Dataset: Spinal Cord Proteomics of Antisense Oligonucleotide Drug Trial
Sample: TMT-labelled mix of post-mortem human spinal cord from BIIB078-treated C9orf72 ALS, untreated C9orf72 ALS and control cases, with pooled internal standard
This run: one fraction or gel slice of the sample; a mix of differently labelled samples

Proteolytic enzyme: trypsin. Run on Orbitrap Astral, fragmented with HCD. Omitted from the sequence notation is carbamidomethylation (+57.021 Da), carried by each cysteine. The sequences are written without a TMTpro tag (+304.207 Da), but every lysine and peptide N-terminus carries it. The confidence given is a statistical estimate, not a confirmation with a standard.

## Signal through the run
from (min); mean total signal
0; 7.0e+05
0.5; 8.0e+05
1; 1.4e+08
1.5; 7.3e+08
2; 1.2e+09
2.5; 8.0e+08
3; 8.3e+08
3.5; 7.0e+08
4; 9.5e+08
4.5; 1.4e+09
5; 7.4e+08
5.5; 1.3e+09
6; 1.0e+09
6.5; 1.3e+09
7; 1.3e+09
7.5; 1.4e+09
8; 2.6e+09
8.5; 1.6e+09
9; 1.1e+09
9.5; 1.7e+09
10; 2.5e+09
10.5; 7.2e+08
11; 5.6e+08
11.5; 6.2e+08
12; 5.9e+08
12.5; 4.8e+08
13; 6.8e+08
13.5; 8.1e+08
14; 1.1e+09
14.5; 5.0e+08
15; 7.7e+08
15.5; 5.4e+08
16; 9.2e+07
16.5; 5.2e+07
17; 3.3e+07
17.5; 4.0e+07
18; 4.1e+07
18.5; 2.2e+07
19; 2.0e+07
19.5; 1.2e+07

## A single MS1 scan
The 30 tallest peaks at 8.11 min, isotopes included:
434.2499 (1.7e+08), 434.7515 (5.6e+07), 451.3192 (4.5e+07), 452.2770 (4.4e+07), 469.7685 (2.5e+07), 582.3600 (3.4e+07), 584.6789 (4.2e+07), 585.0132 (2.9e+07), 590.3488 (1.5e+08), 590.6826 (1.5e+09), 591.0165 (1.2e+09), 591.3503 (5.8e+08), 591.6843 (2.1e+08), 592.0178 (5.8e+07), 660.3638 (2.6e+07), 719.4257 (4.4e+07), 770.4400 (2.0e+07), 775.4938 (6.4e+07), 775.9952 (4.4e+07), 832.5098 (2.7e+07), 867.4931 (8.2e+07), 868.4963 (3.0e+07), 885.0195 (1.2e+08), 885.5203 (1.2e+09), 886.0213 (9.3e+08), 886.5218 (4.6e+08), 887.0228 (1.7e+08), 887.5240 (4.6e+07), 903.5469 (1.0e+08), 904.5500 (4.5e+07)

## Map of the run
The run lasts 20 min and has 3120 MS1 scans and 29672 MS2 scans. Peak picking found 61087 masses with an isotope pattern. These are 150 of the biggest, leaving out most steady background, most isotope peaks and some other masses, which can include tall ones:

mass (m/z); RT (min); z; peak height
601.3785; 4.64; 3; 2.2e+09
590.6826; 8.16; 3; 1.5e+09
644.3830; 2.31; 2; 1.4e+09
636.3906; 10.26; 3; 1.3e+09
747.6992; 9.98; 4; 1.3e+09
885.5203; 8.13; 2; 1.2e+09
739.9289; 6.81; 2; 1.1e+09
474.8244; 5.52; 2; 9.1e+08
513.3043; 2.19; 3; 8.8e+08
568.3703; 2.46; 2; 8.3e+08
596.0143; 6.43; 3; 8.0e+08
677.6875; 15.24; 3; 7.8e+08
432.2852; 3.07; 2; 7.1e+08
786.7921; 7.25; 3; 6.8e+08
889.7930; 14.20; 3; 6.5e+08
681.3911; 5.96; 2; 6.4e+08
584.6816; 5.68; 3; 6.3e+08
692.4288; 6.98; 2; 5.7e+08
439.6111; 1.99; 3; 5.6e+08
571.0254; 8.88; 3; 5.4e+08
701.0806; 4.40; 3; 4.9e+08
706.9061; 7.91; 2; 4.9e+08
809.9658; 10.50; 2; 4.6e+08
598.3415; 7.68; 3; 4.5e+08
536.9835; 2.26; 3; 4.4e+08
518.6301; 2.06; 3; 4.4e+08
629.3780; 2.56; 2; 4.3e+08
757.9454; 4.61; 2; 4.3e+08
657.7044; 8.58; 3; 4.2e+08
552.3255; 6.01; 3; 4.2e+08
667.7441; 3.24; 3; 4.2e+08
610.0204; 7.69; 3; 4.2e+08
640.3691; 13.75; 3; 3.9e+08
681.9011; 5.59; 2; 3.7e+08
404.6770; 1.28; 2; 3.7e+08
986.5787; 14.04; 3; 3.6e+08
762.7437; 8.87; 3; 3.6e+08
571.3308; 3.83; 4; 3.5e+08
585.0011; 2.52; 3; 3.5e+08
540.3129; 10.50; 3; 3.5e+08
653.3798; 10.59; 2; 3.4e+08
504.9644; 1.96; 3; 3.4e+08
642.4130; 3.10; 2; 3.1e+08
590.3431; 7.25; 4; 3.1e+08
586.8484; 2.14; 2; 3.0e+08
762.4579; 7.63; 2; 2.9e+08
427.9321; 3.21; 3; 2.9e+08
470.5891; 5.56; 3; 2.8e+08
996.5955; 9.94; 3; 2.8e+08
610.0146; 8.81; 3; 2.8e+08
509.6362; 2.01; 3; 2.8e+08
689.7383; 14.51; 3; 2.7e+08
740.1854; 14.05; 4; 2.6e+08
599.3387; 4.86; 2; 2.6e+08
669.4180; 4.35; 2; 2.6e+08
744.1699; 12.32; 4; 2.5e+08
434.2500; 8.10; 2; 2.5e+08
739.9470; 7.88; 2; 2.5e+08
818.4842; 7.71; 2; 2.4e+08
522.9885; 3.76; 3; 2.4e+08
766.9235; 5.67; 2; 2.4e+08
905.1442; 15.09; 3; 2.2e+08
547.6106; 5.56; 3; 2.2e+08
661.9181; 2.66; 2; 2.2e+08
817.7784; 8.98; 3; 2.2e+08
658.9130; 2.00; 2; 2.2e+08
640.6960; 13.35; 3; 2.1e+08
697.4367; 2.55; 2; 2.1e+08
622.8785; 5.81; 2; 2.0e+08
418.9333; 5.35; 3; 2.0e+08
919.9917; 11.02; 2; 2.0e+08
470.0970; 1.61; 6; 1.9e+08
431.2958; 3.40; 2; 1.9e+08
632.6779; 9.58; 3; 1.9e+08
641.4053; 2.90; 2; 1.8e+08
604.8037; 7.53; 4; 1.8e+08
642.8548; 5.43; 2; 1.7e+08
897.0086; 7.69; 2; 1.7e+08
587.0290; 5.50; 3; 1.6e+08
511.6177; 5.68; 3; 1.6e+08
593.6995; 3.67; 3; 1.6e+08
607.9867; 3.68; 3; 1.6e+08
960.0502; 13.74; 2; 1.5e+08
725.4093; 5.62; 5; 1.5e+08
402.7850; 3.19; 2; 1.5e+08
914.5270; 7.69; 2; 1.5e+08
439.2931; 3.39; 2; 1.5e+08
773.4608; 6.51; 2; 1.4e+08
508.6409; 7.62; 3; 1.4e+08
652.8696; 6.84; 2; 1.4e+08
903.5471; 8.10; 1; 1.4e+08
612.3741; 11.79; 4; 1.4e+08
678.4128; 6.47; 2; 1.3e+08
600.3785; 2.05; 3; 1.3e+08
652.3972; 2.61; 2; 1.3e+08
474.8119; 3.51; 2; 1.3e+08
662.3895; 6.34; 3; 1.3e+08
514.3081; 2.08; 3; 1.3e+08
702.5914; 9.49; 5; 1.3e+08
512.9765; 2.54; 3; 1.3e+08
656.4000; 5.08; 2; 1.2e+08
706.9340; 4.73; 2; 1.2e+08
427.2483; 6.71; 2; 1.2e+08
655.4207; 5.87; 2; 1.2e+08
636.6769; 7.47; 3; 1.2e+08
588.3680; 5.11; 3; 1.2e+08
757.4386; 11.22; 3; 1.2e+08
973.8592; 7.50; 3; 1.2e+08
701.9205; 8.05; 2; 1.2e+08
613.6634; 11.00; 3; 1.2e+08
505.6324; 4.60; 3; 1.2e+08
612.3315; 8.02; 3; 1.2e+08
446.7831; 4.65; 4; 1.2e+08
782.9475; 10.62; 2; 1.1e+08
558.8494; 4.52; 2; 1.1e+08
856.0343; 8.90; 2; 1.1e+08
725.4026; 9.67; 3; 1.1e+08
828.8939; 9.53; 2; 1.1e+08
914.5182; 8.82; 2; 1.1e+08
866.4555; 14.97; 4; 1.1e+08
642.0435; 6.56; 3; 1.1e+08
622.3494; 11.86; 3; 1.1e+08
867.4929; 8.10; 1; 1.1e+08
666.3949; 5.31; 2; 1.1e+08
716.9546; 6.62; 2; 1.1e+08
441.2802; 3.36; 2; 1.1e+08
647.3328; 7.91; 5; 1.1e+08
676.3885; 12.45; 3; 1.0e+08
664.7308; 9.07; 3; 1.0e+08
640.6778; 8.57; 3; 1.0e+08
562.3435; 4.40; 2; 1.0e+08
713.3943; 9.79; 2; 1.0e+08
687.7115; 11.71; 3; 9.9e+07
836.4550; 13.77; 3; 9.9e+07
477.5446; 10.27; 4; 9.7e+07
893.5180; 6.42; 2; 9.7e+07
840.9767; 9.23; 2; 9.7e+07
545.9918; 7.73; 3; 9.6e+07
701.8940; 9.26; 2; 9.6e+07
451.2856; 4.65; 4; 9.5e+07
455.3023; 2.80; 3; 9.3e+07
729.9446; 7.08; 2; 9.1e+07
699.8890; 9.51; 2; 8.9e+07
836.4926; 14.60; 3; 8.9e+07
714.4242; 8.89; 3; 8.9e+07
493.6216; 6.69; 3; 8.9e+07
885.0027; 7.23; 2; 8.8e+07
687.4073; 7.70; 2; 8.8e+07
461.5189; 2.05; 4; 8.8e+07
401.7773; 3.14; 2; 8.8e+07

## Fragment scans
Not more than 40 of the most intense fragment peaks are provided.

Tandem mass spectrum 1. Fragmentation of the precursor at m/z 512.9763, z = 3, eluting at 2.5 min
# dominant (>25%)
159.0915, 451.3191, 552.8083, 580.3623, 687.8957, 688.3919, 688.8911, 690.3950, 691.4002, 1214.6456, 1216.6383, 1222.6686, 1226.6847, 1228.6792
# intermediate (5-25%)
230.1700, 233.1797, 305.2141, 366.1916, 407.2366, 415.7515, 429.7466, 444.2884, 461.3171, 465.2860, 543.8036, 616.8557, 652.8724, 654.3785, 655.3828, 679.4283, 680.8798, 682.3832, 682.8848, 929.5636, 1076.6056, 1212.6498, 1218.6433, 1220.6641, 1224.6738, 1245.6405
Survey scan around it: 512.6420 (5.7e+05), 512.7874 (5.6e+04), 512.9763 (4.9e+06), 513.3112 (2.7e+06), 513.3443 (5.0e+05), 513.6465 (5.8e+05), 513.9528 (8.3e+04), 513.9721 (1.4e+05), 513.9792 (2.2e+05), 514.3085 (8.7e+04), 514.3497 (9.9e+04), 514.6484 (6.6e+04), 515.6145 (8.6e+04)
Fragment assignments: y1 (451.3191) | y2 (580.3623) | y3 (679.4283) | y7 (1076.6056) | b1 (461.3171) | b5(2+) (429.7466) | b7(2+) (543.8036) | b4-NH3 (655.3828) | immonium W (159.0915) | cleaved tag (305.2141)
Top hit: RPGGWVEK
Chance of being right: 0.98
Source protein: Sodium/potassium-transporting ATPase subunit alpha-1 (ATP1A1, P05023)

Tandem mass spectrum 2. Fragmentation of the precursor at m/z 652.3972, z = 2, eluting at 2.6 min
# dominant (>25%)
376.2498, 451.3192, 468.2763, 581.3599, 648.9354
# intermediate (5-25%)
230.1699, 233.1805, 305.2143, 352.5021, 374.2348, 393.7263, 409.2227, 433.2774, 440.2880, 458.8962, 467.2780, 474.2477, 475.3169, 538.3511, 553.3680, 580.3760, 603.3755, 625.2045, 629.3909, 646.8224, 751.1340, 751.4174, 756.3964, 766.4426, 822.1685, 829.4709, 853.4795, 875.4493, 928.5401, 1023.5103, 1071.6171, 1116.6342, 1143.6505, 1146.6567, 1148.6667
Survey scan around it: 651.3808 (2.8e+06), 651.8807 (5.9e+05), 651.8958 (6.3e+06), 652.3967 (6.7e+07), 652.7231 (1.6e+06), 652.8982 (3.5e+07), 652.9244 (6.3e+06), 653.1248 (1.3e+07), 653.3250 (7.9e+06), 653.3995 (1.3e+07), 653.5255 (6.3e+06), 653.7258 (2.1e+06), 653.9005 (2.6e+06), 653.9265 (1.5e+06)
Fragment assignments: y1 (451.3192) | y2 (538.3511) | y5 (829.4709) | y6 (928.5401) | b1 (376.2498) | b2 (475.3169) | b4 (603.3755) | b5 (766.4426) | b6 (853.4795) | cleaved tag (305.2143)
Top hit: AVGAYSK
Chance of being right: 0.98
Source protein: Protease 1 (P15636, Achromobacter lyticus), a common contaminant

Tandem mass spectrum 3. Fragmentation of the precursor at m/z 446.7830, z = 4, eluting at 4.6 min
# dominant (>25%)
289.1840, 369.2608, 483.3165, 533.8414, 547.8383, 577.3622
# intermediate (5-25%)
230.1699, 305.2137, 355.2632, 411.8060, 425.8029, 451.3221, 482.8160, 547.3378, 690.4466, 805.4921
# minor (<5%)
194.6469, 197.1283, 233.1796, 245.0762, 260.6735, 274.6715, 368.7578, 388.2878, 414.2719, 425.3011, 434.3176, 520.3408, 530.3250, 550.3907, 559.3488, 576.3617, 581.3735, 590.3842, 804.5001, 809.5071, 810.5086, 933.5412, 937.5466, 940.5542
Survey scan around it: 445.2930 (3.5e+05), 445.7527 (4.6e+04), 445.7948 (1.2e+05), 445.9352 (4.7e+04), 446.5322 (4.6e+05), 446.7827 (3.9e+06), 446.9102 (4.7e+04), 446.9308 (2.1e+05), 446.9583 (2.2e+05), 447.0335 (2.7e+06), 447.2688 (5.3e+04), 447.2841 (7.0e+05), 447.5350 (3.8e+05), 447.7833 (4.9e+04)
Fragment assignments: y1 (451.3221) | y2 (520.3408) | y2(2+) (260.6735) | y3 (577.3622) | y3(2+) (289.1840) | y4 (690.4466) | b1(2+) (369.2608) | b2(2+) (425.8029) | b3(2+) (483.3165) | b4(2+) (547.8383) | y3-H2O (559.3488) | internal DE (245.0762) | cleaved tag (305.2137)
Top hit: KLDELGS[-18.0106]K
Chance of being right: 0.90
Source protein: Claudin-11 (CLDN11, O75508)

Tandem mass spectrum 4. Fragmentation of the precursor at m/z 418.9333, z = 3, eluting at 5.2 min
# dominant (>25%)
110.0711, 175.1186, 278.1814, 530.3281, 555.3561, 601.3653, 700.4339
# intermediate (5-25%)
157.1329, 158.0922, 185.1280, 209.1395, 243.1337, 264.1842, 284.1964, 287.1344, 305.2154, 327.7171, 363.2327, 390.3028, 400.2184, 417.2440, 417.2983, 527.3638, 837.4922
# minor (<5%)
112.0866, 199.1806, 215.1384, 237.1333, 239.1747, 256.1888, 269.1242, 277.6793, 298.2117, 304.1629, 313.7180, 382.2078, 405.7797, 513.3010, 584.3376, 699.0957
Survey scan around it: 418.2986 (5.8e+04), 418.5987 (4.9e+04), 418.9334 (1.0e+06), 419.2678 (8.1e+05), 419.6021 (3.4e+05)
Fragment assignments: y1 (175.1186) | y2 (304.1629) | y3 (417.2440) | y4 (530.3281) | y5 (601.3653) | y6 (700.4339) | y7 (837.4922) | b2 (555.3561) | b2(2+) (278.1814) | b3(2+) (327.7171) | b4(2+) (363.2327) | y1-NH3 (158.0922) | y2-NH3 (287.1344) | y3-NH3 (400.2184) | y4-NH3 (513.3010) | y5-NH3 (584.3376) | a1 (390.3028) | a2 (527.3638) | internal AI-CO (157.1329) | internal AI (185.1280) | internal HV-CO (209.1395) | internal LE-CO (215.1384) | internal HV (237.1333) | internal LE (243.1337) | internal VAI (284.1964) | internal AIL (298.2117) | immonium H (110.0711) | immonium R-NH3 (112.0866) | cleaved tag (305.2154)
Top hit: LHVAILER
Chance of being right: 0.99
Source protein: Plectin (PLEC, Q15149)

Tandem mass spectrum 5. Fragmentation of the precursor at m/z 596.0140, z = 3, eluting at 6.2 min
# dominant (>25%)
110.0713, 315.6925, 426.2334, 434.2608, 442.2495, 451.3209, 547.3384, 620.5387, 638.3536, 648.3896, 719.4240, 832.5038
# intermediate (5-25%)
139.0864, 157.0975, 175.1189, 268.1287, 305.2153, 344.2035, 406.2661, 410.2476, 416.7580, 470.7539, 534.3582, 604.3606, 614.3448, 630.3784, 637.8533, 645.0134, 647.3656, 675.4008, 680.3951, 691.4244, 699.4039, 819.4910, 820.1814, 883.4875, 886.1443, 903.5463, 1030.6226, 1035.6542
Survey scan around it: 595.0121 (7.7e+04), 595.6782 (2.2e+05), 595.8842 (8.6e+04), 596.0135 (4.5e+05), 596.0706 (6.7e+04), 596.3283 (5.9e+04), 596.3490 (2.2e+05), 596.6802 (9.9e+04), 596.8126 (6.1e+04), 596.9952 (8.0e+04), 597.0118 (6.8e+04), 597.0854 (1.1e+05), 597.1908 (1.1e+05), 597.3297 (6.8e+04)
Fragment assignments: y1 (451.3209) | y3 (699.4039) | y5 (883.4875) | y5(2+) (442.2495) | b1 (434.2608) | b2 (547.3384) | b3 (648.3896) | b4 (719.4240) | b5 (832.5038) | b6 (903.5463) | y2-CH4SO (534.3582) | y5-CH4SO (819.4910) | y5-CH4SO(2+) (410.2476) | b3-H2O (630.3784) | a1 (406.2661) | cleaved tag (305.2153)
Top hit: EITALAPSTM[+15.9949]K
Chance of being right: 0.99
Source protein: Actin, cytoplasmic 2 (ACTG1, P63261) (or a close relative)

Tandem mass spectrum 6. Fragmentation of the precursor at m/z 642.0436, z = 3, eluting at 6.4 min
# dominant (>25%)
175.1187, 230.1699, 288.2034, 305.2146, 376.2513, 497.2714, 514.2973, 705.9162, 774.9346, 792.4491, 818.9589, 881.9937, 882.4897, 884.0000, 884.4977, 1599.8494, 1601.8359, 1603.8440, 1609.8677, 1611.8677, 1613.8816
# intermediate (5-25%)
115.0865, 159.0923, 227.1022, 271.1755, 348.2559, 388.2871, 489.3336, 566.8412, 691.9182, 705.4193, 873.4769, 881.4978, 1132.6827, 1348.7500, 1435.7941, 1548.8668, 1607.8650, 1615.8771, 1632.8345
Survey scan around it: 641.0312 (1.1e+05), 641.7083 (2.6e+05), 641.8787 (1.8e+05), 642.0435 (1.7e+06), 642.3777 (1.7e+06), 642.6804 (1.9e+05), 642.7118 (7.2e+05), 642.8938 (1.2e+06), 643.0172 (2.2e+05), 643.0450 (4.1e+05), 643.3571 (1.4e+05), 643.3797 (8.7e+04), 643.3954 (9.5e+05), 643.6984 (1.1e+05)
Fragment assignments: y1 (175.1187) | y2 (288.2034) | y4 (514.2973) | y6 (1132.6827) | y6(2+) (566.8412) | y8 (1348.7500) | y9 (1435.7941) | y10 (1548.8668) | y10(2+) (774.9346) | b1 (376.2513) | b2 (489.3336) | b5 (792.4491) | b7(2+) (705.9162) | b9(2+) (818.9589) | y2-NH3 (271.1755) | y4-NH3 (497.2714) | a1 (348.2559) | internal PE (227.1022) | immonium W (159.0923) | cleaved tag (305.2146)
Top hit: ALSSEWKPEIR
Chance of being right: 0.99
Source protein: Neural cell adhesion molecule 1 (NCAM1, P13591)

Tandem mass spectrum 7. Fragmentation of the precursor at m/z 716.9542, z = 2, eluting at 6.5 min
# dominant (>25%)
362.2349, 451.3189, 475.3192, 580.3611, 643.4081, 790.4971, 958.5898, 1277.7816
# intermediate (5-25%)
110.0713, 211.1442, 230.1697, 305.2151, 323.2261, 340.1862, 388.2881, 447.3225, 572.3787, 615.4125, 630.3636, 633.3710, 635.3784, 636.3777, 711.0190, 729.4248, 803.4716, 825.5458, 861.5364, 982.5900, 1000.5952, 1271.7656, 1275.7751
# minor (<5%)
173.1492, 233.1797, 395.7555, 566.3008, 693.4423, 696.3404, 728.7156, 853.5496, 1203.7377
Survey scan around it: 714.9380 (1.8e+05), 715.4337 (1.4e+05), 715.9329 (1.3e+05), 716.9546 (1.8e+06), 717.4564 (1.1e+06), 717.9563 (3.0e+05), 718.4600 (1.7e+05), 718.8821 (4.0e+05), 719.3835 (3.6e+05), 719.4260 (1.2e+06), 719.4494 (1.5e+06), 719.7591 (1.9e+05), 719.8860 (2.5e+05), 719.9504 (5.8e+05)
Fragment assignments: y1 (451.3189) | y2 (580.3611) | y3 (693.4423) | y4 (790.4971) | y4(2+) (395.7555) | y5 (861.5364) | y6 (958.5898) | b1 (362.2349) | b2 (475.3192) | b4 (643.4081) | b6 (853.5496) | b7 (982.5900) | a2 (447.3225) | a4 (615.4125) | a6 (825.5458) | internal LP (211.1442) | internal PIE (340.1862) | cleaved tag (305.2151)
Top hit: GLPAPIEK
Chance of being right: 0.90
Close rivals: GLPAPLEK (0.10)
These differ only by I and L, which have the same mass.
Source protein: Immunoglobulin heavy constant gamma 2 (IGHG2, P01859) (or a close relative)

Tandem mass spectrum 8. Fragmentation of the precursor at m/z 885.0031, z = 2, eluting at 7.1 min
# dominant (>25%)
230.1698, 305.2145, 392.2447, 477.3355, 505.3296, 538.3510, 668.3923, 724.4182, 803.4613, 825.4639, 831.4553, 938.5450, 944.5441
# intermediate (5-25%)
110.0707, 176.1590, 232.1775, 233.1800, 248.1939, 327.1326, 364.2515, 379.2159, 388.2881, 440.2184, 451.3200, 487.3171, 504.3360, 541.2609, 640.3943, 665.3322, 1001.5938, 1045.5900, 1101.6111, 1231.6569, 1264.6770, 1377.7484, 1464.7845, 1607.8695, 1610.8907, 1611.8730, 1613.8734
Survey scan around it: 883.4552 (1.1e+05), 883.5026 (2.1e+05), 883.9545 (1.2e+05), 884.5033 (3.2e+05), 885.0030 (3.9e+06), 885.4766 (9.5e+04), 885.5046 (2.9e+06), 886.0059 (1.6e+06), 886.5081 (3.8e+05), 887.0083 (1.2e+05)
Fragment assignments: y1 (451.3200) | y2 (538.3510) | y4 (724.4182) | y5 (825.4639) | y6 (938.5450) | y7 (1101.6111) | y8 (1264.6770) | y9 (1377.7484) | b1 (392.2447) | b2 (505.3296) | b3 (668.3923) | b4 (831.4553) | b5 (944.5441) | b6 (1045.5900) | b8 (1231.6569) | b2-H2O (487.3171) | a1 (364.2515) | a2 (477.3355) | a3 (640.3943) | a4 (803.4613) | internal YY (327.1326) | internal IYY (440.2184) | cleaved tag (305.2145)
Top hit: SIYYITGESK
Chance of being right: 0.99
Source protein: Heat shock protein HSP 90-beta (HSP90AB1, P08238) (or a close relative)

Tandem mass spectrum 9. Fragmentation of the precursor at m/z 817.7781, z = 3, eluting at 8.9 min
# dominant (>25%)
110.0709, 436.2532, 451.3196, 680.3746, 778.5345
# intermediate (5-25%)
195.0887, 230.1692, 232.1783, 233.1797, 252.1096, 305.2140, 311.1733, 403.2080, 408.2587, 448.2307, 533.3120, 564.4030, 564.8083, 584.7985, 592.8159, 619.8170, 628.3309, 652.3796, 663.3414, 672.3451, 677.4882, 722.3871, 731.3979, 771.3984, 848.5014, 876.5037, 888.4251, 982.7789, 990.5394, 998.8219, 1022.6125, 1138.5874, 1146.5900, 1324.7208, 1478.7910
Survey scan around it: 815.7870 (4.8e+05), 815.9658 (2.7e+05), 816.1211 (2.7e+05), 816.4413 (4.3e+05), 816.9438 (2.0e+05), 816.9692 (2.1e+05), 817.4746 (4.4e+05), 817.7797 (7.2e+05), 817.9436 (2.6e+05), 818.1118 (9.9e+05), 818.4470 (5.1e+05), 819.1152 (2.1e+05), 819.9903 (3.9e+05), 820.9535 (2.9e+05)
Fragment assignments: y1 (451.3196) | y2 (564.4030) | y3 (677.4882) | y4 (778.5345) | y6 (1022.6125) | y10 (1324.7208) | y11(2+) (731.3979) | b1 (436.2532) | b2 (533.3120) | b3 (680.3746) | b5 (876.5037) | b6 (990.5394) | b8(2+) (592.8159) | b9(2+) (628.3309) | y11-H2O(2+) (722.3871) | b9-NH3(2+) (619.8170) | b10-NH3(2+) (663.3414) | a1 (408.2587) | a3 (652.3796) | a5 (848.5014) | internal HG (195.0887) | internal NH (252.1096) | internal PVN (311.1733) | internal PVNH (448.2307) | immonium H (110.0709) | cleaved tag (305.2140)
Top hit: MPFPVNHGASSEDTLLK
Chance of being right: 0.99
Source protein: Ubiquitin carboxyl-terminal hydrolase isozyme L1 (UCHL1, P09936)

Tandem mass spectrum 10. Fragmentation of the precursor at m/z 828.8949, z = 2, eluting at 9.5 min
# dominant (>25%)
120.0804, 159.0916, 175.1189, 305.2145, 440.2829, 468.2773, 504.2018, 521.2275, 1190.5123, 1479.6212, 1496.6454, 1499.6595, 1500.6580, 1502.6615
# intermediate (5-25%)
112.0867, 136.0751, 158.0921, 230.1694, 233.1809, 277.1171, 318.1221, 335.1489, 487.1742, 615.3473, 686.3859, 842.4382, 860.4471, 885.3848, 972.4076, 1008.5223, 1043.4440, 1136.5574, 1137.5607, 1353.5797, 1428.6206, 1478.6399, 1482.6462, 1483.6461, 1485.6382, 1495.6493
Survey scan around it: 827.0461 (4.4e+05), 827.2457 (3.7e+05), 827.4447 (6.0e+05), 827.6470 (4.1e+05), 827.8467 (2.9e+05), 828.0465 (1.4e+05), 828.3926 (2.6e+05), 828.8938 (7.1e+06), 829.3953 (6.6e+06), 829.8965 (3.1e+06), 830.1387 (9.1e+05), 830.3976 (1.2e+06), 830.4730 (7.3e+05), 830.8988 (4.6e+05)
Fragment assignments: y1 (175.1189) | y2 (335.1489) | y3 (521.2275) | b1 (468.2773) | b2 (615.3473) | b3 (686.3859) | b5 (860.4471) | b7 (1136.5574) | y1-NH3 (158.0921) | y2-NH3 (318.1221) | y3-NH3 (504.2018) | b5-H2O (842.4382) | a1 (440.2829) | internal FE (277.1171) | immonium R-NH3 (112.0867) | immonium F (120.0804) | immonium Y (136.0751) | immonium W (159.0916) | cleaved tag (305.2145)
Top hit: YFASSFEWCR
Chance of being right: 0.99
Source protein: F-box only protein 2 (FBXO2, Q9UK22)

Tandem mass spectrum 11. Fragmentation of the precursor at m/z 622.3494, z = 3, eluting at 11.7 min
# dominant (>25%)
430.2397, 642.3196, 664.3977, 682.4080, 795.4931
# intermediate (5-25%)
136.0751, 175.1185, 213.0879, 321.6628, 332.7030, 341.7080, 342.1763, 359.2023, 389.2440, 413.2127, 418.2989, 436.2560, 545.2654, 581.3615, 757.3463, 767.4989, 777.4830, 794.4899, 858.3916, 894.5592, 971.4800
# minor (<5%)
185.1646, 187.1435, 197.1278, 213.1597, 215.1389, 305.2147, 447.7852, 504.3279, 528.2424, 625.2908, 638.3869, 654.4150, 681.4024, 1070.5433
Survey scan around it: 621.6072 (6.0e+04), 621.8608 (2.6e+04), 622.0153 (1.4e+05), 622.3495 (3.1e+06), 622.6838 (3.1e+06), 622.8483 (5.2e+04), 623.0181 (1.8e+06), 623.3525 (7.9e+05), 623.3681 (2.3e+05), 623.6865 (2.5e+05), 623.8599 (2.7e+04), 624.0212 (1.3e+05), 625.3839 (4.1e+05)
Fragment assignments: y1 (175.1185) | y3 (359.2023) | y4 (430.2397) | y5 (545.2654) | y6 (642.3196) | y6(2+) (321.6628) | y7 (757.3463) | y8 (858.3916) | y9 (971.4800) | y10 (1070.5433) | b1 (418.2989) | b2 (581.3615) | b3 (682.4080) | b4 (795.4931) | b5 (894.5592) | y3-NH3 (342.1763) | y4-NH3 (413.2127) | y5-NH3 (528.2424) | y6-NH3 (625.2908) | b3-H2O (664.3977) | b4-H2O (777.4830) | a3 (654.4150) | a4 (767.4989) | internal LV-CO (185.1646) | internal TL-CO (187.1435) | internal TL-H2O (197.1278) | internal DP (213.0879) | internal LV (213.1597) | internal TL (215.1389) | immonium Y (136.0751) | cleaved tag (305.2147)
Top hit: LYTLVLTDPDAPSR
Chance of being right: 0.99
Source protein: Phosphatidylethanolamine-binding protein 1 (PEBP1, P30086)

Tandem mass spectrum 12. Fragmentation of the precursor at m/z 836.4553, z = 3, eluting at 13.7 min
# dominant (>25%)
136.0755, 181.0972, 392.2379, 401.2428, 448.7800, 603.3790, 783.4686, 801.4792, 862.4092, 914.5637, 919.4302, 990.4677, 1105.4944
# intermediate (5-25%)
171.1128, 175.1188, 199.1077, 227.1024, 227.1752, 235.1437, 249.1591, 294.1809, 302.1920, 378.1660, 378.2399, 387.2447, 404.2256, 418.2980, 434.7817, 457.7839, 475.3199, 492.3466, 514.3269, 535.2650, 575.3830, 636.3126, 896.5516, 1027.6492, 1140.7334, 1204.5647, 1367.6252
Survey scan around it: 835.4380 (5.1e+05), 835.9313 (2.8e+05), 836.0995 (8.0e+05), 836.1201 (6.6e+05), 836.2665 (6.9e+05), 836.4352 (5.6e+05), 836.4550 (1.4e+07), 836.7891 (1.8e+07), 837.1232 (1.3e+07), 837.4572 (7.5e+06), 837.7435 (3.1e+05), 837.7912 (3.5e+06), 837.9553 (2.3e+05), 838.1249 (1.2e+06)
Fragment assignments: y1 (175.1188) | y3 (404.2256) | y4 (535.2650) | y5 (636.3126) | y7 (862.4092) | y8 (919.4302) | y9 (990.4677) | y10 (1105.4944) | y11 (1204.5647) | y12 (1367.6252) | b1 (418.2980) | b2 (475.3199) | b3 (603.3790) | b5 (801.4792) | b6 (914.5637) | b7 (1027.6492) | b8 (1140.7334) | b5-H2O (783.4686) | b6-H2O (896.5516) | a3 (575.3830) | internal PT-CO (171.1128) | internal PT-H2O (181.0972) | internal PT (199.1077) | internal PE (227.1024) | internal LL (227.1752) | internal YVD (378.1660) | immonium Y (136.0755)
Top hit: IGQPTLLLYVDAGPETMTQR
Chance of being right: 0.99
Source protein: Adenylate kinase isoenzyme 1 (AK1, P00568)

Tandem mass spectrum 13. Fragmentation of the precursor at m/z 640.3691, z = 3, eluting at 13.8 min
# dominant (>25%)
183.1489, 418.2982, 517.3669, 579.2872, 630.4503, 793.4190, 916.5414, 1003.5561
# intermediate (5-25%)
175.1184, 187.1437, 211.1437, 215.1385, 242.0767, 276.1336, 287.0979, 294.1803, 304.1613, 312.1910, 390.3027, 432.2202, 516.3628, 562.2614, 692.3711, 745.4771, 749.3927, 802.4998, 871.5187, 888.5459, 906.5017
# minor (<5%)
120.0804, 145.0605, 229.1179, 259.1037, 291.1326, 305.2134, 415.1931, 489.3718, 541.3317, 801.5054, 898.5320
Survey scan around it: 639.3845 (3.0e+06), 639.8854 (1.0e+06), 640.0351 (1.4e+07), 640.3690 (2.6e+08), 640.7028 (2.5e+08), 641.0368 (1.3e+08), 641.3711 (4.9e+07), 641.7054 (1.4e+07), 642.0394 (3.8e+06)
Fragment assignments: y1 (175.1184) | y2 (304.1613) | y3 (432.2202) | y4 (579.2872) | y5 (692.3711) | y6 (793.4190) | y7 (906.5017) | y8 (1003.5561) | b1 (418.2982) | b2 (517.3669) | b3 (630.4503) | b4 (745.4771) | b5 (802.4998) | b6 (916.5414) | y3-NH3 (415.1931) | y4-NH3 (562.2614) | b6-H2O (898.5320) | a1 (390.3027) | a2 (489.3718) | a6 (888.5459) | internal PI-CO (183.1489) | internal IT-CO (187.1437) | internal PI (211.1437) | internal IT (215.1385) | internal IN[+0.9840] (229.1179) | internal FQ (276.1336) | internal N[+0.9840]GN (287.0979) | internal PIT-H2O (294.1803) | internal PIT (312.1910) | immonium F (120.0804) | cleaved tag (305.2134)
Top hit: LVIN[+0.9840]GNPITIFQER
Chance of being right: 0.99
Source protein: Glyceraldehyde-3-phosphate dehydrogenase (GAPDH, P04406)

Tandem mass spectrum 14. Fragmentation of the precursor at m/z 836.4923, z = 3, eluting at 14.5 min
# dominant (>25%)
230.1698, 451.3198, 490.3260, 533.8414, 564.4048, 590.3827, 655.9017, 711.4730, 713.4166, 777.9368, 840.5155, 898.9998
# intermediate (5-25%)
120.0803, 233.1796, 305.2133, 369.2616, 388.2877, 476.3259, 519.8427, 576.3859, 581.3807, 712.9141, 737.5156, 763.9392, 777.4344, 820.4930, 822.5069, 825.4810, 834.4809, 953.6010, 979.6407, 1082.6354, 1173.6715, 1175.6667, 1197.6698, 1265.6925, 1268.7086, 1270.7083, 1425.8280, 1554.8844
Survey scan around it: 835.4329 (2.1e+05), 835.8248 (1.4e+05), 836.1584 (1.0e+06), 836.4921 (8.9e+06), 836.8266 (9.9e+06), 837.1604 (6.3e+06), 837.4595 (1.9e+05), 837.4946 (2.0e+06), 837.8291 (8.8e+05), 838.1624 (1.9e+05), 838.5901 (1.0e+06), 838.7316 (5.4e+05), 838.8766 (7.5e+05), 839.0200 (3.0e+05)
Fragment assignments: y1 (451.3198) | y2 (564.4048) | y3 (711.4730) | y4 (840.5155) | y5 (953.6010) | y6 (1082.6354) | y7 (1197.6698) | b1 (737.5156) | b1(2+) (369.2616) | b3 (979.6407) | b3(2+) (490.3260) | b4(2+) (533.8414) | b5(2+) (590.3827) | b6(2+) (655.9017) | b7 (1425.8280) | b7(2+) (713.4166) | b8(2+) (777.9368) | b9(2+) (834.4809) | b10(2+) (898.9998) | y4-H2O (822.5069) | b5-H2O(2+) (581.3807) | b9-H2O(2+) (825.4810) | immonium F (120.0803) | cleaved tag (305.2133)
Top hit: KIESLMDEIEFLK
Chance of being right: 0.99
Source protein: Peripherin (PRPH, P41219)

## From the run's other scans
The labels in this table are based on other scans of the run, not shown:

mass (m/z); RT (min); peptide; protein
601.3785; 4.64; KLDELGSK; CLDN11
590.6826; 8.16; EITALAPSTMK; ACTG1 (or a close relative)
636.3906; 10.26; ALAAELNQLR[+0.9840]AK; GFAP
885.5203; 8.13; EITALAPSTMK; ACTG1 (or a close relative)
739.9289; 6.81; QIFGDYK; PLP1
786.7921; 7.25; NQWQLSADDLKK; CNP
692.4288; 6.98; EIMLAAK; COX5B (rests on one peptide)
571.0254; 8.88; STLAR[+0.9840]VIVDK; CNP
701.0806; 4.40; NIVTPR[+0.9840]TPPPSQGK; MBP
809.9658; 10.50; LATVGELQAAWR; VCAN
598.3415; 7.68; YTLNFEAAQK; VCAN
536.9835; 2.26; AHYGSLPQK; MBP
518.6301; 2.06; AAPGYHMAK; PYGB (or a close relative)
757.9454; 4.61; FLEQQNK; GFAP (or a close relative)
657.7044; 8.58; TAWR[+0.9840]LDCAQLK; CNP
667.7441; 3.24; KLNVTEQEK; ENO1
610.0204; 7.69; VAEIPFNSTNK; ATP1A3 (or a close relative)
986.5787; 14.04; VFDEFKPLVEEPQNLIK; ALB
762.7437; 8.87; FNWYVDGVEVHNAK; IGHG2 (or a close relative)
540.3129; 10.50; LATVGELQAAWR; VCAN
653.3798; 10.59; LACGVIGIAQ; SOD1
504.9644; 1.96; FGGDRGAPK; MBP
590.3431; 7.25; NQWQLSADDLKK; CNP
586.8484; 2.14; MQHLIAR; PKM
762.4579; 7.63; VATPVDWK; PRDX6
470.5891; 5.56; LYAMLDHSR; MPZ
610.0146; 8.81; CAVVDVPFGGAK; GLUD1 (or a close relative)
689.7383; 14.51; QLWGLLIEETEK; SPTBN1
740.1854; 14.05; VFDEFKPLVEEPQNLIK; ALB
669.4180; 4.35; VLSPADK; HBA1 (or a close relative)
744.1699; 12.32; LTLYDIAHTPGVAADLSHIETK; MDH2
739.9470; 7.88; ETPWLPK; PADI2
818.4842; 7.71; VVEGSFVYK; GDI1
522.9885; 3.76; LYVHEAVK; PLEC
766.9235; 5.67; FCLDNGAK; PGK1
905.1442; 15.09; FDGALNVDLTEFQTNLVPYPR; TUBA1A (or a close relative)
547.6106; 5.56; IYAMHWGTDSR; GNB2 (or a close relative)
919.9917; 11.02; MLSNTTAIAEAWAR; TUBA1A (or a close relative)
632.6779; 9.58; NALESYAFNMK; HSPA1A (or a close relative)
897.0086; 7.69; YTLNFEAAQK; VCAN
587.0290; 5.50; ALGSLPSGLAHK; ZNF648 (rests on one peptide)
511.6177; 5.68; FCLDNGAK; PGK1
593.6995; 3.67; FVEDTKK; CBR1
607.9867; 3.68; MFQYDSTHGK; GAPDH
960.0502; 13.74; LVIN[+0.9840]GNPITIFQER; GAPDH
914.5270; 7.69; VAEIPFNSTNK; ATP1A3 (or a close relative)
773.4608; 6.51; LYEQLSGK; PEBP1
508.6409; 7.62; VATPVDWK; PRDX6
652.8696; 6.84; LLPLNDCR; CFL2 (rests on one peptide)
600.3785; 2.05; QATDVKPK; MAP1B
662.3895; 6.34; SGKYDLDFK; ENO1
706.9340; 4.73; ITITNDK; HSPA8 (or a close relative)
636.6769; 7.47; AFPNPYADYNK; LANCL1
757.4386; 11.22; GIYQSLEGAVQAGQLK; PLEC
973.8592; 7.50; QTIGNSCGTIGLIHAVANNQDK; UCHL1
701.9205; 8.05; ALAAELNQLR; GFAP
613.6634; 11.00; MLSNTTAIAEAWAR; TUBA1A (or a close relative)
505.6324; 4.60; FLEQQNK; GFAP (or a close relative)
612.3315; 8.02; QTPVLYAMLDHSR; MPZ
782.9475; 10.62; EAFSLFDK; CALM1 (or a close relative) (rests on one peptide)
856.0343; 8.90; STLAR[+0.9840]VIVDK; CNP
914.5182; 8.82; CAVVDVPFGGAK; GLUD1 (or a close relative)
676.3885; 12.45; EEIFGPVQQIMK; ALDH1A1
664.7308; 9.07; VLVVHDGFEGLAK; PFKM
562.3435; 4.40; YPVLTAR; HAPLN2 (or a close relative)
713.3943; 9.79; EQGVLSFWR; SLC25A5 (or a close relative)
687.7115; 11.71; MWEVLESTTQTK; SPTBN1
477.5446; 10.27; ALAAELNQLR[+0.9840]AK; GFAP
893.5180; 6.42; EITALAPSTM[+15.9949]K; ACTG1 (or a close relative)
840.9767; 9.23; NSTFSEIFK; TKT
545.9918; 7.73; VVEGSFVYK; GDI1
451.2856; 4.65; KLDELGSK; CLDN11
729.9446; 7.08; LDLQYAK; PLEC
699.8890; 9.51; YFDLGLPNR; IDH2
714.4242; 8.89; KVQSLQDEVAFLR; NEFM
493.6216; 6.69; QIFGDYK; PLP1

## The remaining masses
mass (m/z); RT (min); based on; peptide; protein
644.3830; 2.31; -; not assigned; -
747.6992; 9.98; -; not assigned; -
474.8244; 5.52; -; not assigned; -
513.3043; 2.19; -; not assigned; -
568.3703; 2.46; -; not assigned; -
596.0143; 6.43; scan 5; EITALAPSTM[+15.9949]K; ACTG1 (or a close relative)
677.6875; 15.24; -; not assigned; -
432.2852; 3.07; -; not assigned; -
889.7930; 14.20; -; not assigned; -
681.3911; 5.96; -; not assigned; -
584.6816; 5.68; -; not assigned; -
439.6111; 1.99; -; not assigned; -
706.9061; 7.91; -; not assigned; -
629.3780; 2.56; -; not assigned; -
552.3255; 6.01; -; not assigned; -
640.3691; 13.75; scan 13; LVIN[+0.9840]GNPITIFQER; GAPDH
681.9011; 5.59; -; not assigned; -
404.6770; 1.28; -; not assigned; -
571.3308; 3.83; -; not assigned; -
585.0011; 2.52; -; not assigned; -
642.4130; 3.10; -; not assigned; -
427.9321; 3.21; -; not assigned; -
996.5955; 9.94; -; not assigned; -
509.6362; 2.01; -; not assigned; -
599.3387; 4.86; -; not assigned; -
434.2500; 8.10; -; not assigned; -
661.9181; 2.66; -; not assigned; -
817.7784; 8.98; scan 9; MPFPVNHGASSEDTLLK; UCHL1
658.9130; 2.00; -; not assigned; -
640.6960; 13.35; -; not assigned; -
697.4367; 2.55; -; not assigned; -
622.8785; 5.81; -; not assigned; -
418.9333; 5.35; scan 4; LHVAILER; PLEC
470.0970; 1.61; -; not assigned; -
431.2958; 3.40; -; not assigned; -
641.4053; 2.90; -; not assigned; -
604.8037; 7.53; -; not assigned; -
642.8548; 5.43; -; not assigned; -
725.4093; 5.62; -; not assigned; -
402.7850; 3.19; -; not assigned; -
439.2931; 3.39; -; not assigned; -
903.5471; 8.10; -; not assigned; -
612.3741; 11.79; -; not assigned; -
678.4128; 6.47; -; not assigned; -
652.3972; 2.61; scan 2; AVGAYSK; Protease 1 (P15636) of Achromobacter lyticus, a contaminant
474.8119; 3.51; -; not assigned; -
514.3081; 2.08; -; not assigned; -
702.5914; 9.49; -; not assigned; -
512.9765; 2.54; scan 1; RPGGWVEK; ATP1A1
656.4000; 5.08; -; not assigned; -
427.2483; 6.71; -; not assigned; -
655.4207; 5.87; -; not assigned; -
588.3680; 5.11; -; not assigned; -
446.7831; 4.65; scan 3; KLDELGS[-18.0106]K; CLDN11
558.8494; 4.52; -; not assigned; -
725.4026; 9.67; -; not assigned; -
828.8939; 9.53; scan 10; YFASSFEWCR; FBXO2
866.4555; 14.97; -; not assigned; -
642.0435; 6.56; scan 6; ALSSEWKPEIR; NCAM1
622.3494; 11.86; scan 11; LYTLVLTDPDAPSR; PEBP1
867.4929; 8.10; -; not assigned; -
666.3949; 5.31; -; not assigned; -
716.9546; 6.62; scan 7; GLPAPIEK; IGHG2 (or a close relative)
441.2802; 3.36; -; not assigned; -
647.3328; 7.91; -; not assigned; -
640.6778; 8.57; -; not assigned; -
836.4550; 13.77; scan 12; IGQPTLLLYVDAGPETMTQR; AK1
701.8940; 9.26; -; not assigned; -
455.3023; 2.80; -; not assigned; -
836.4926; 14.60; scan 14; KIESLMDEIEFLK; PRPH
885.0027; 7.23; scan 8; SIYYITGESK; HSP90AB1 (or a close relative)
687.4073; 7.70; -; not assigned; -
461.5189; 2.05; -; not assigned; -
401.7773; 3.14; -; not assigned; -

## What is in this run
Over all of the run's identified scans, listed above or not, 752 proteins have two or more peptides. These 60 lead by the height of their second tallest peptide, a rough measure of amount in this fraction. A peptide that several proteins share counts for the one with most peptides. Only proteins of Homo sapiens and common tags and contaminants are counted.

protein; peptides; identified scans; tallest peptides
2',3'-cyclic-nucleotide 3'-phosphodiesterase (CNP, P09543); 13; 25; 6.8e+08 5.4e+08 4.2e+08
Versican core protein (VCAN, P13611); 4; 12; 4.6e+08 4.5e+08 2.8e+06
Myelin basic protein (MBP, P02686); 25; 58; 4.9e+08 4.4e+08 3.4e+08
Albumin (ALB, P02768); 18; 28; 7.0e+08 3.6e+08 8.5e+06
Tubulin alpha-1A chain (TUBA1A, Q71U36) (or a close relative); 16; 31; 2.2e+08 2.0e+08 1.0e+07
Plectin (PLEC, Q15149); 16; 24; 2.4e+08 2.0e+08 1.2e+08
Glyceraldehyde-3-phosphate dehydrogenase (GAPDH, P04406); 20; 32; 3.9e+08 1.6e+08 3.2e+07
Alpha-enolase (ENO1, P06733); 15; 27; 4.2e+08 1.3e+08 7.7e+07
Glial fibrillary acidic protein (GFAP, P14136); 33; 69; 4.3e+08 1.2e+08 9.7e+07
Heat shock cognate 71 kDa protein (HSPA8, P11142); 19; 24; 4.1e+08 1.2e+08 9.8e+06
Ubiquitin carboxyl-terminal hydrolase isozyme L1 (UCHL1, P09936); 9; 16; 2.2e+08 1.2e+08 2.3e+07
Myelin protein P0 (MPZ, P25189); 8; 15; 2.8e+08 1.2e+08 1.7e+06
Phosphatidylethanolamine-binding protein 1 (PEBP1, P30086); 7; 18; 1.4e+08 1.1e+08 2.9e+06
Immunoglobulin heavy constant gamma 2 (IGHG2, P01859) (or a close relative); 3; 7; 3.6e+08 1.1e+08 3.9e+05
Spectrin beta chain, non-erythrocytic 1 (SPTBN1, Q01082); 21; 35; 2.7e+08 9.9e+07 2.6e+07
Rab GDP dissociation inhibitor alpha (GDI1, P31150); 7; 13; 2.4e+08 8.7e+07 6.3e+06
Microtubule-associated protein 1B (MAP1B, P46821); 20; 34; 1.3e+08 7.7e+07 2.7e+07
Isocitrate dehydrogenase [NADP], mitochondrial (IDH2, P48735); 3; 5; 8.9e+07 7.5e+07 1.9e+05
Protease 1 (P15636, Achromobacter lyticus), a common contaminant; 11; 19; 1.3e+08 7.1e+07 1.4e+07
Hemoglobin subunit beta (HBB, P68871); 9; 30; 1.2e+08 6.8e+07 3.1e+07
Hemoglobin subunit alpha (HBA1, P69905); 10; 14; 2.6e+08 6.5e+07 9.7e+06
F-box only protein 2 (FBXO2, Q9UK22); 4; 6; 1.1e+08 6.1e+07 8.1e+05
Neural cell adhesion molecule 1 (NCAM1, P13591); 9; 16; 1.1e+08 3.7e+07 8.7e+06
Phosphoglycerate kinase 1 (PGK1, P00558); 11; 16; 2.4e+08 3.5e+07 2.0e+06
Cytoplasmic dynein 1 heavy chain 1 (DYNC1H1, Q14204); 21; 27; 7.7e+07 3.3e+07 1.4e+07
Glycogen phosphorylase, brain form (PYGB, P11216); 9; 17; 4.4e+08 3.2e+07 1.7e+07
V-type proton ATPase subunit C 1 (ATP6V1C1, P21283); 5; 7; 3.5e+07 3.2e+07 1.5e+07
ATP-dependent 6-phosphofructokinase, muscle type (PFKM, P08237); 7; 11; 1.0e+08 2.9e+07 3.2e+06
Alpha-1-antitrypsin (SERPINA1, P01009); 6; 9; 8.2e+07 2.9e+07 1.2e+07
Neuroblast differentiation-associated protein AHNAK (AHNAK, Q09666); 20; 29; 4.6e+07 2.7e+07 2.7e+07
Band 4.1-like protein 3 (EPB41L3, Q9Y2J2); 3; 6; 7.8e+07 2.6e+07 2.0e+06
Serpin B6 (SERPINB6, P35237); 3; 3; 3.0e+07 2.5e+07 8.7e+05
Heat shock protein HSP 90-alpha (HSP90AA1, P07900); 5; 9; 6.2e+08 2.4e+07 1.8e+07
Transcriptional activator protein Pur-alpha (PURA, Q00577); 2; 4; 3.9e+07 2.3e+07
Elongation factor 1-alpha 1 (EEF1A1, P68104) (or a close relative); 8; 13; 3.3e+07 2.1e+07 7.2e+05
Spectrin alpha chain, non-erythrocytic 1 (SPTAN1, Q13813); 16; 24; 6.0e+07 2.0e+07 2.0e+07
Creatine kinase B-type (CKB, P12277); 9; 15; 4.4e+07 2.0e+07 3.2e+06
Filamin-C (FLNC, Q14315); 11; 15; 5.0e+07 1.8e+07 6.1e+06
Periaxin (PRX, Q9BXM0); 6; 10; 5.0e+07 1.8e+07 2.1e+06
Propionyl-CoA carboxylase alpha chain, mitochondrial (PCCA, P05165); 3; 5; 2.7e+07 1.8e+07 2.1e+06
Sodium/potassium-transporting ATPase subunit alpha-3 (ATP1A3, P13637); 11; 17; 4.2e+08 1.6e+07 1.5e+07
Neurofilament light polypeptide (NEFL, P07196); 12; 25; 1.2e+09 1.5e+07 3.6e+06
Myelin proteolipid protein (PLP1, P60201); 10; 18; 1.1e+09 1.5e+07 1.4e+07
Platelet-activating factor acetylhydrolase IB subunit beta (PAFAH1B1, P43034); 2; 5; 4.1e+07 1.5e+07
Beta-soluble NSF attachment protein (NAPB, Q9H115); 3; 3; 2.3e+07 1.5e+07 2.3e+05
Aspartate aminotransferase, cytoplasmic (GOT1, P17174); 6; 10; 1.7e+07 1.4e+07 9.4e+06
WD repeat-containing protein 1 (WDR1, O75083); 5; 8; 6.6e+07 1.3e+07 5.9e+06
Sodium/potassium-transporting ATPase subunit alpha-1 (ATP1A1, P05023); 4; 6; 1.3e+08 1.3e+07 2.0e+06
Small ribosomal subunit protein uS2B (RPSA2, A0A8I5KQE6) (or a close relative); 2; 3; 3.0e+07 1.3e+07
Pyruvate kinase PKM (PKM, P14618); 13; 16; 3.0e+08 1.2e+07 5.7e+06
Glutamate dehydrogenase 1, mitochondrial (GLUD1, P00367); 5; 10; 2.8e+08 1.2e+07 4.5e+06
Aldehyde dehydrogenase 1A1 (ALDH1A1, P00352); 6; 9; 1.0e+08 1.2e+07 1.9e+06
Adenylate kinase isoenzyme 1 (AK1, P00568); 5; 8; 9.9e+07 1.2e+07 6.7e+06
Vesicle-fusing ATPase (NSF, P46459); 6; 7; 4.3e+07 1.2e+07 4.0e+06
Reticulon-4 (RTN4, Q9NQC3); 5; 6; 1.3e+07 1.2e+07 5.6e+06
Delta-aminolevulinic acid dehydratase (ALAD, P13716); 4; 6; 1.9e+07 1.2e+07 2.5e+06
SEC14-like protein 2 (SEC14L2, O76054); 2; 2; 1.4e+07 1.2e+07
ATP synthase F(1) complex subunit alpha, mitochondrial (ATP5F1A, P25705); 11; 13; 5.7e+07 1.1e+07 5.6e+06
Catechol O-methyltransferase (COMT, P21964); 5; 8; 1.2e+07 1.1e+07 2.3e+06
ATP synthase peripheral stalk subunit b, mitochondrial (ATP5PB, P24539); 4; 8; 3.1e+07 1.1e+07 8.1e+05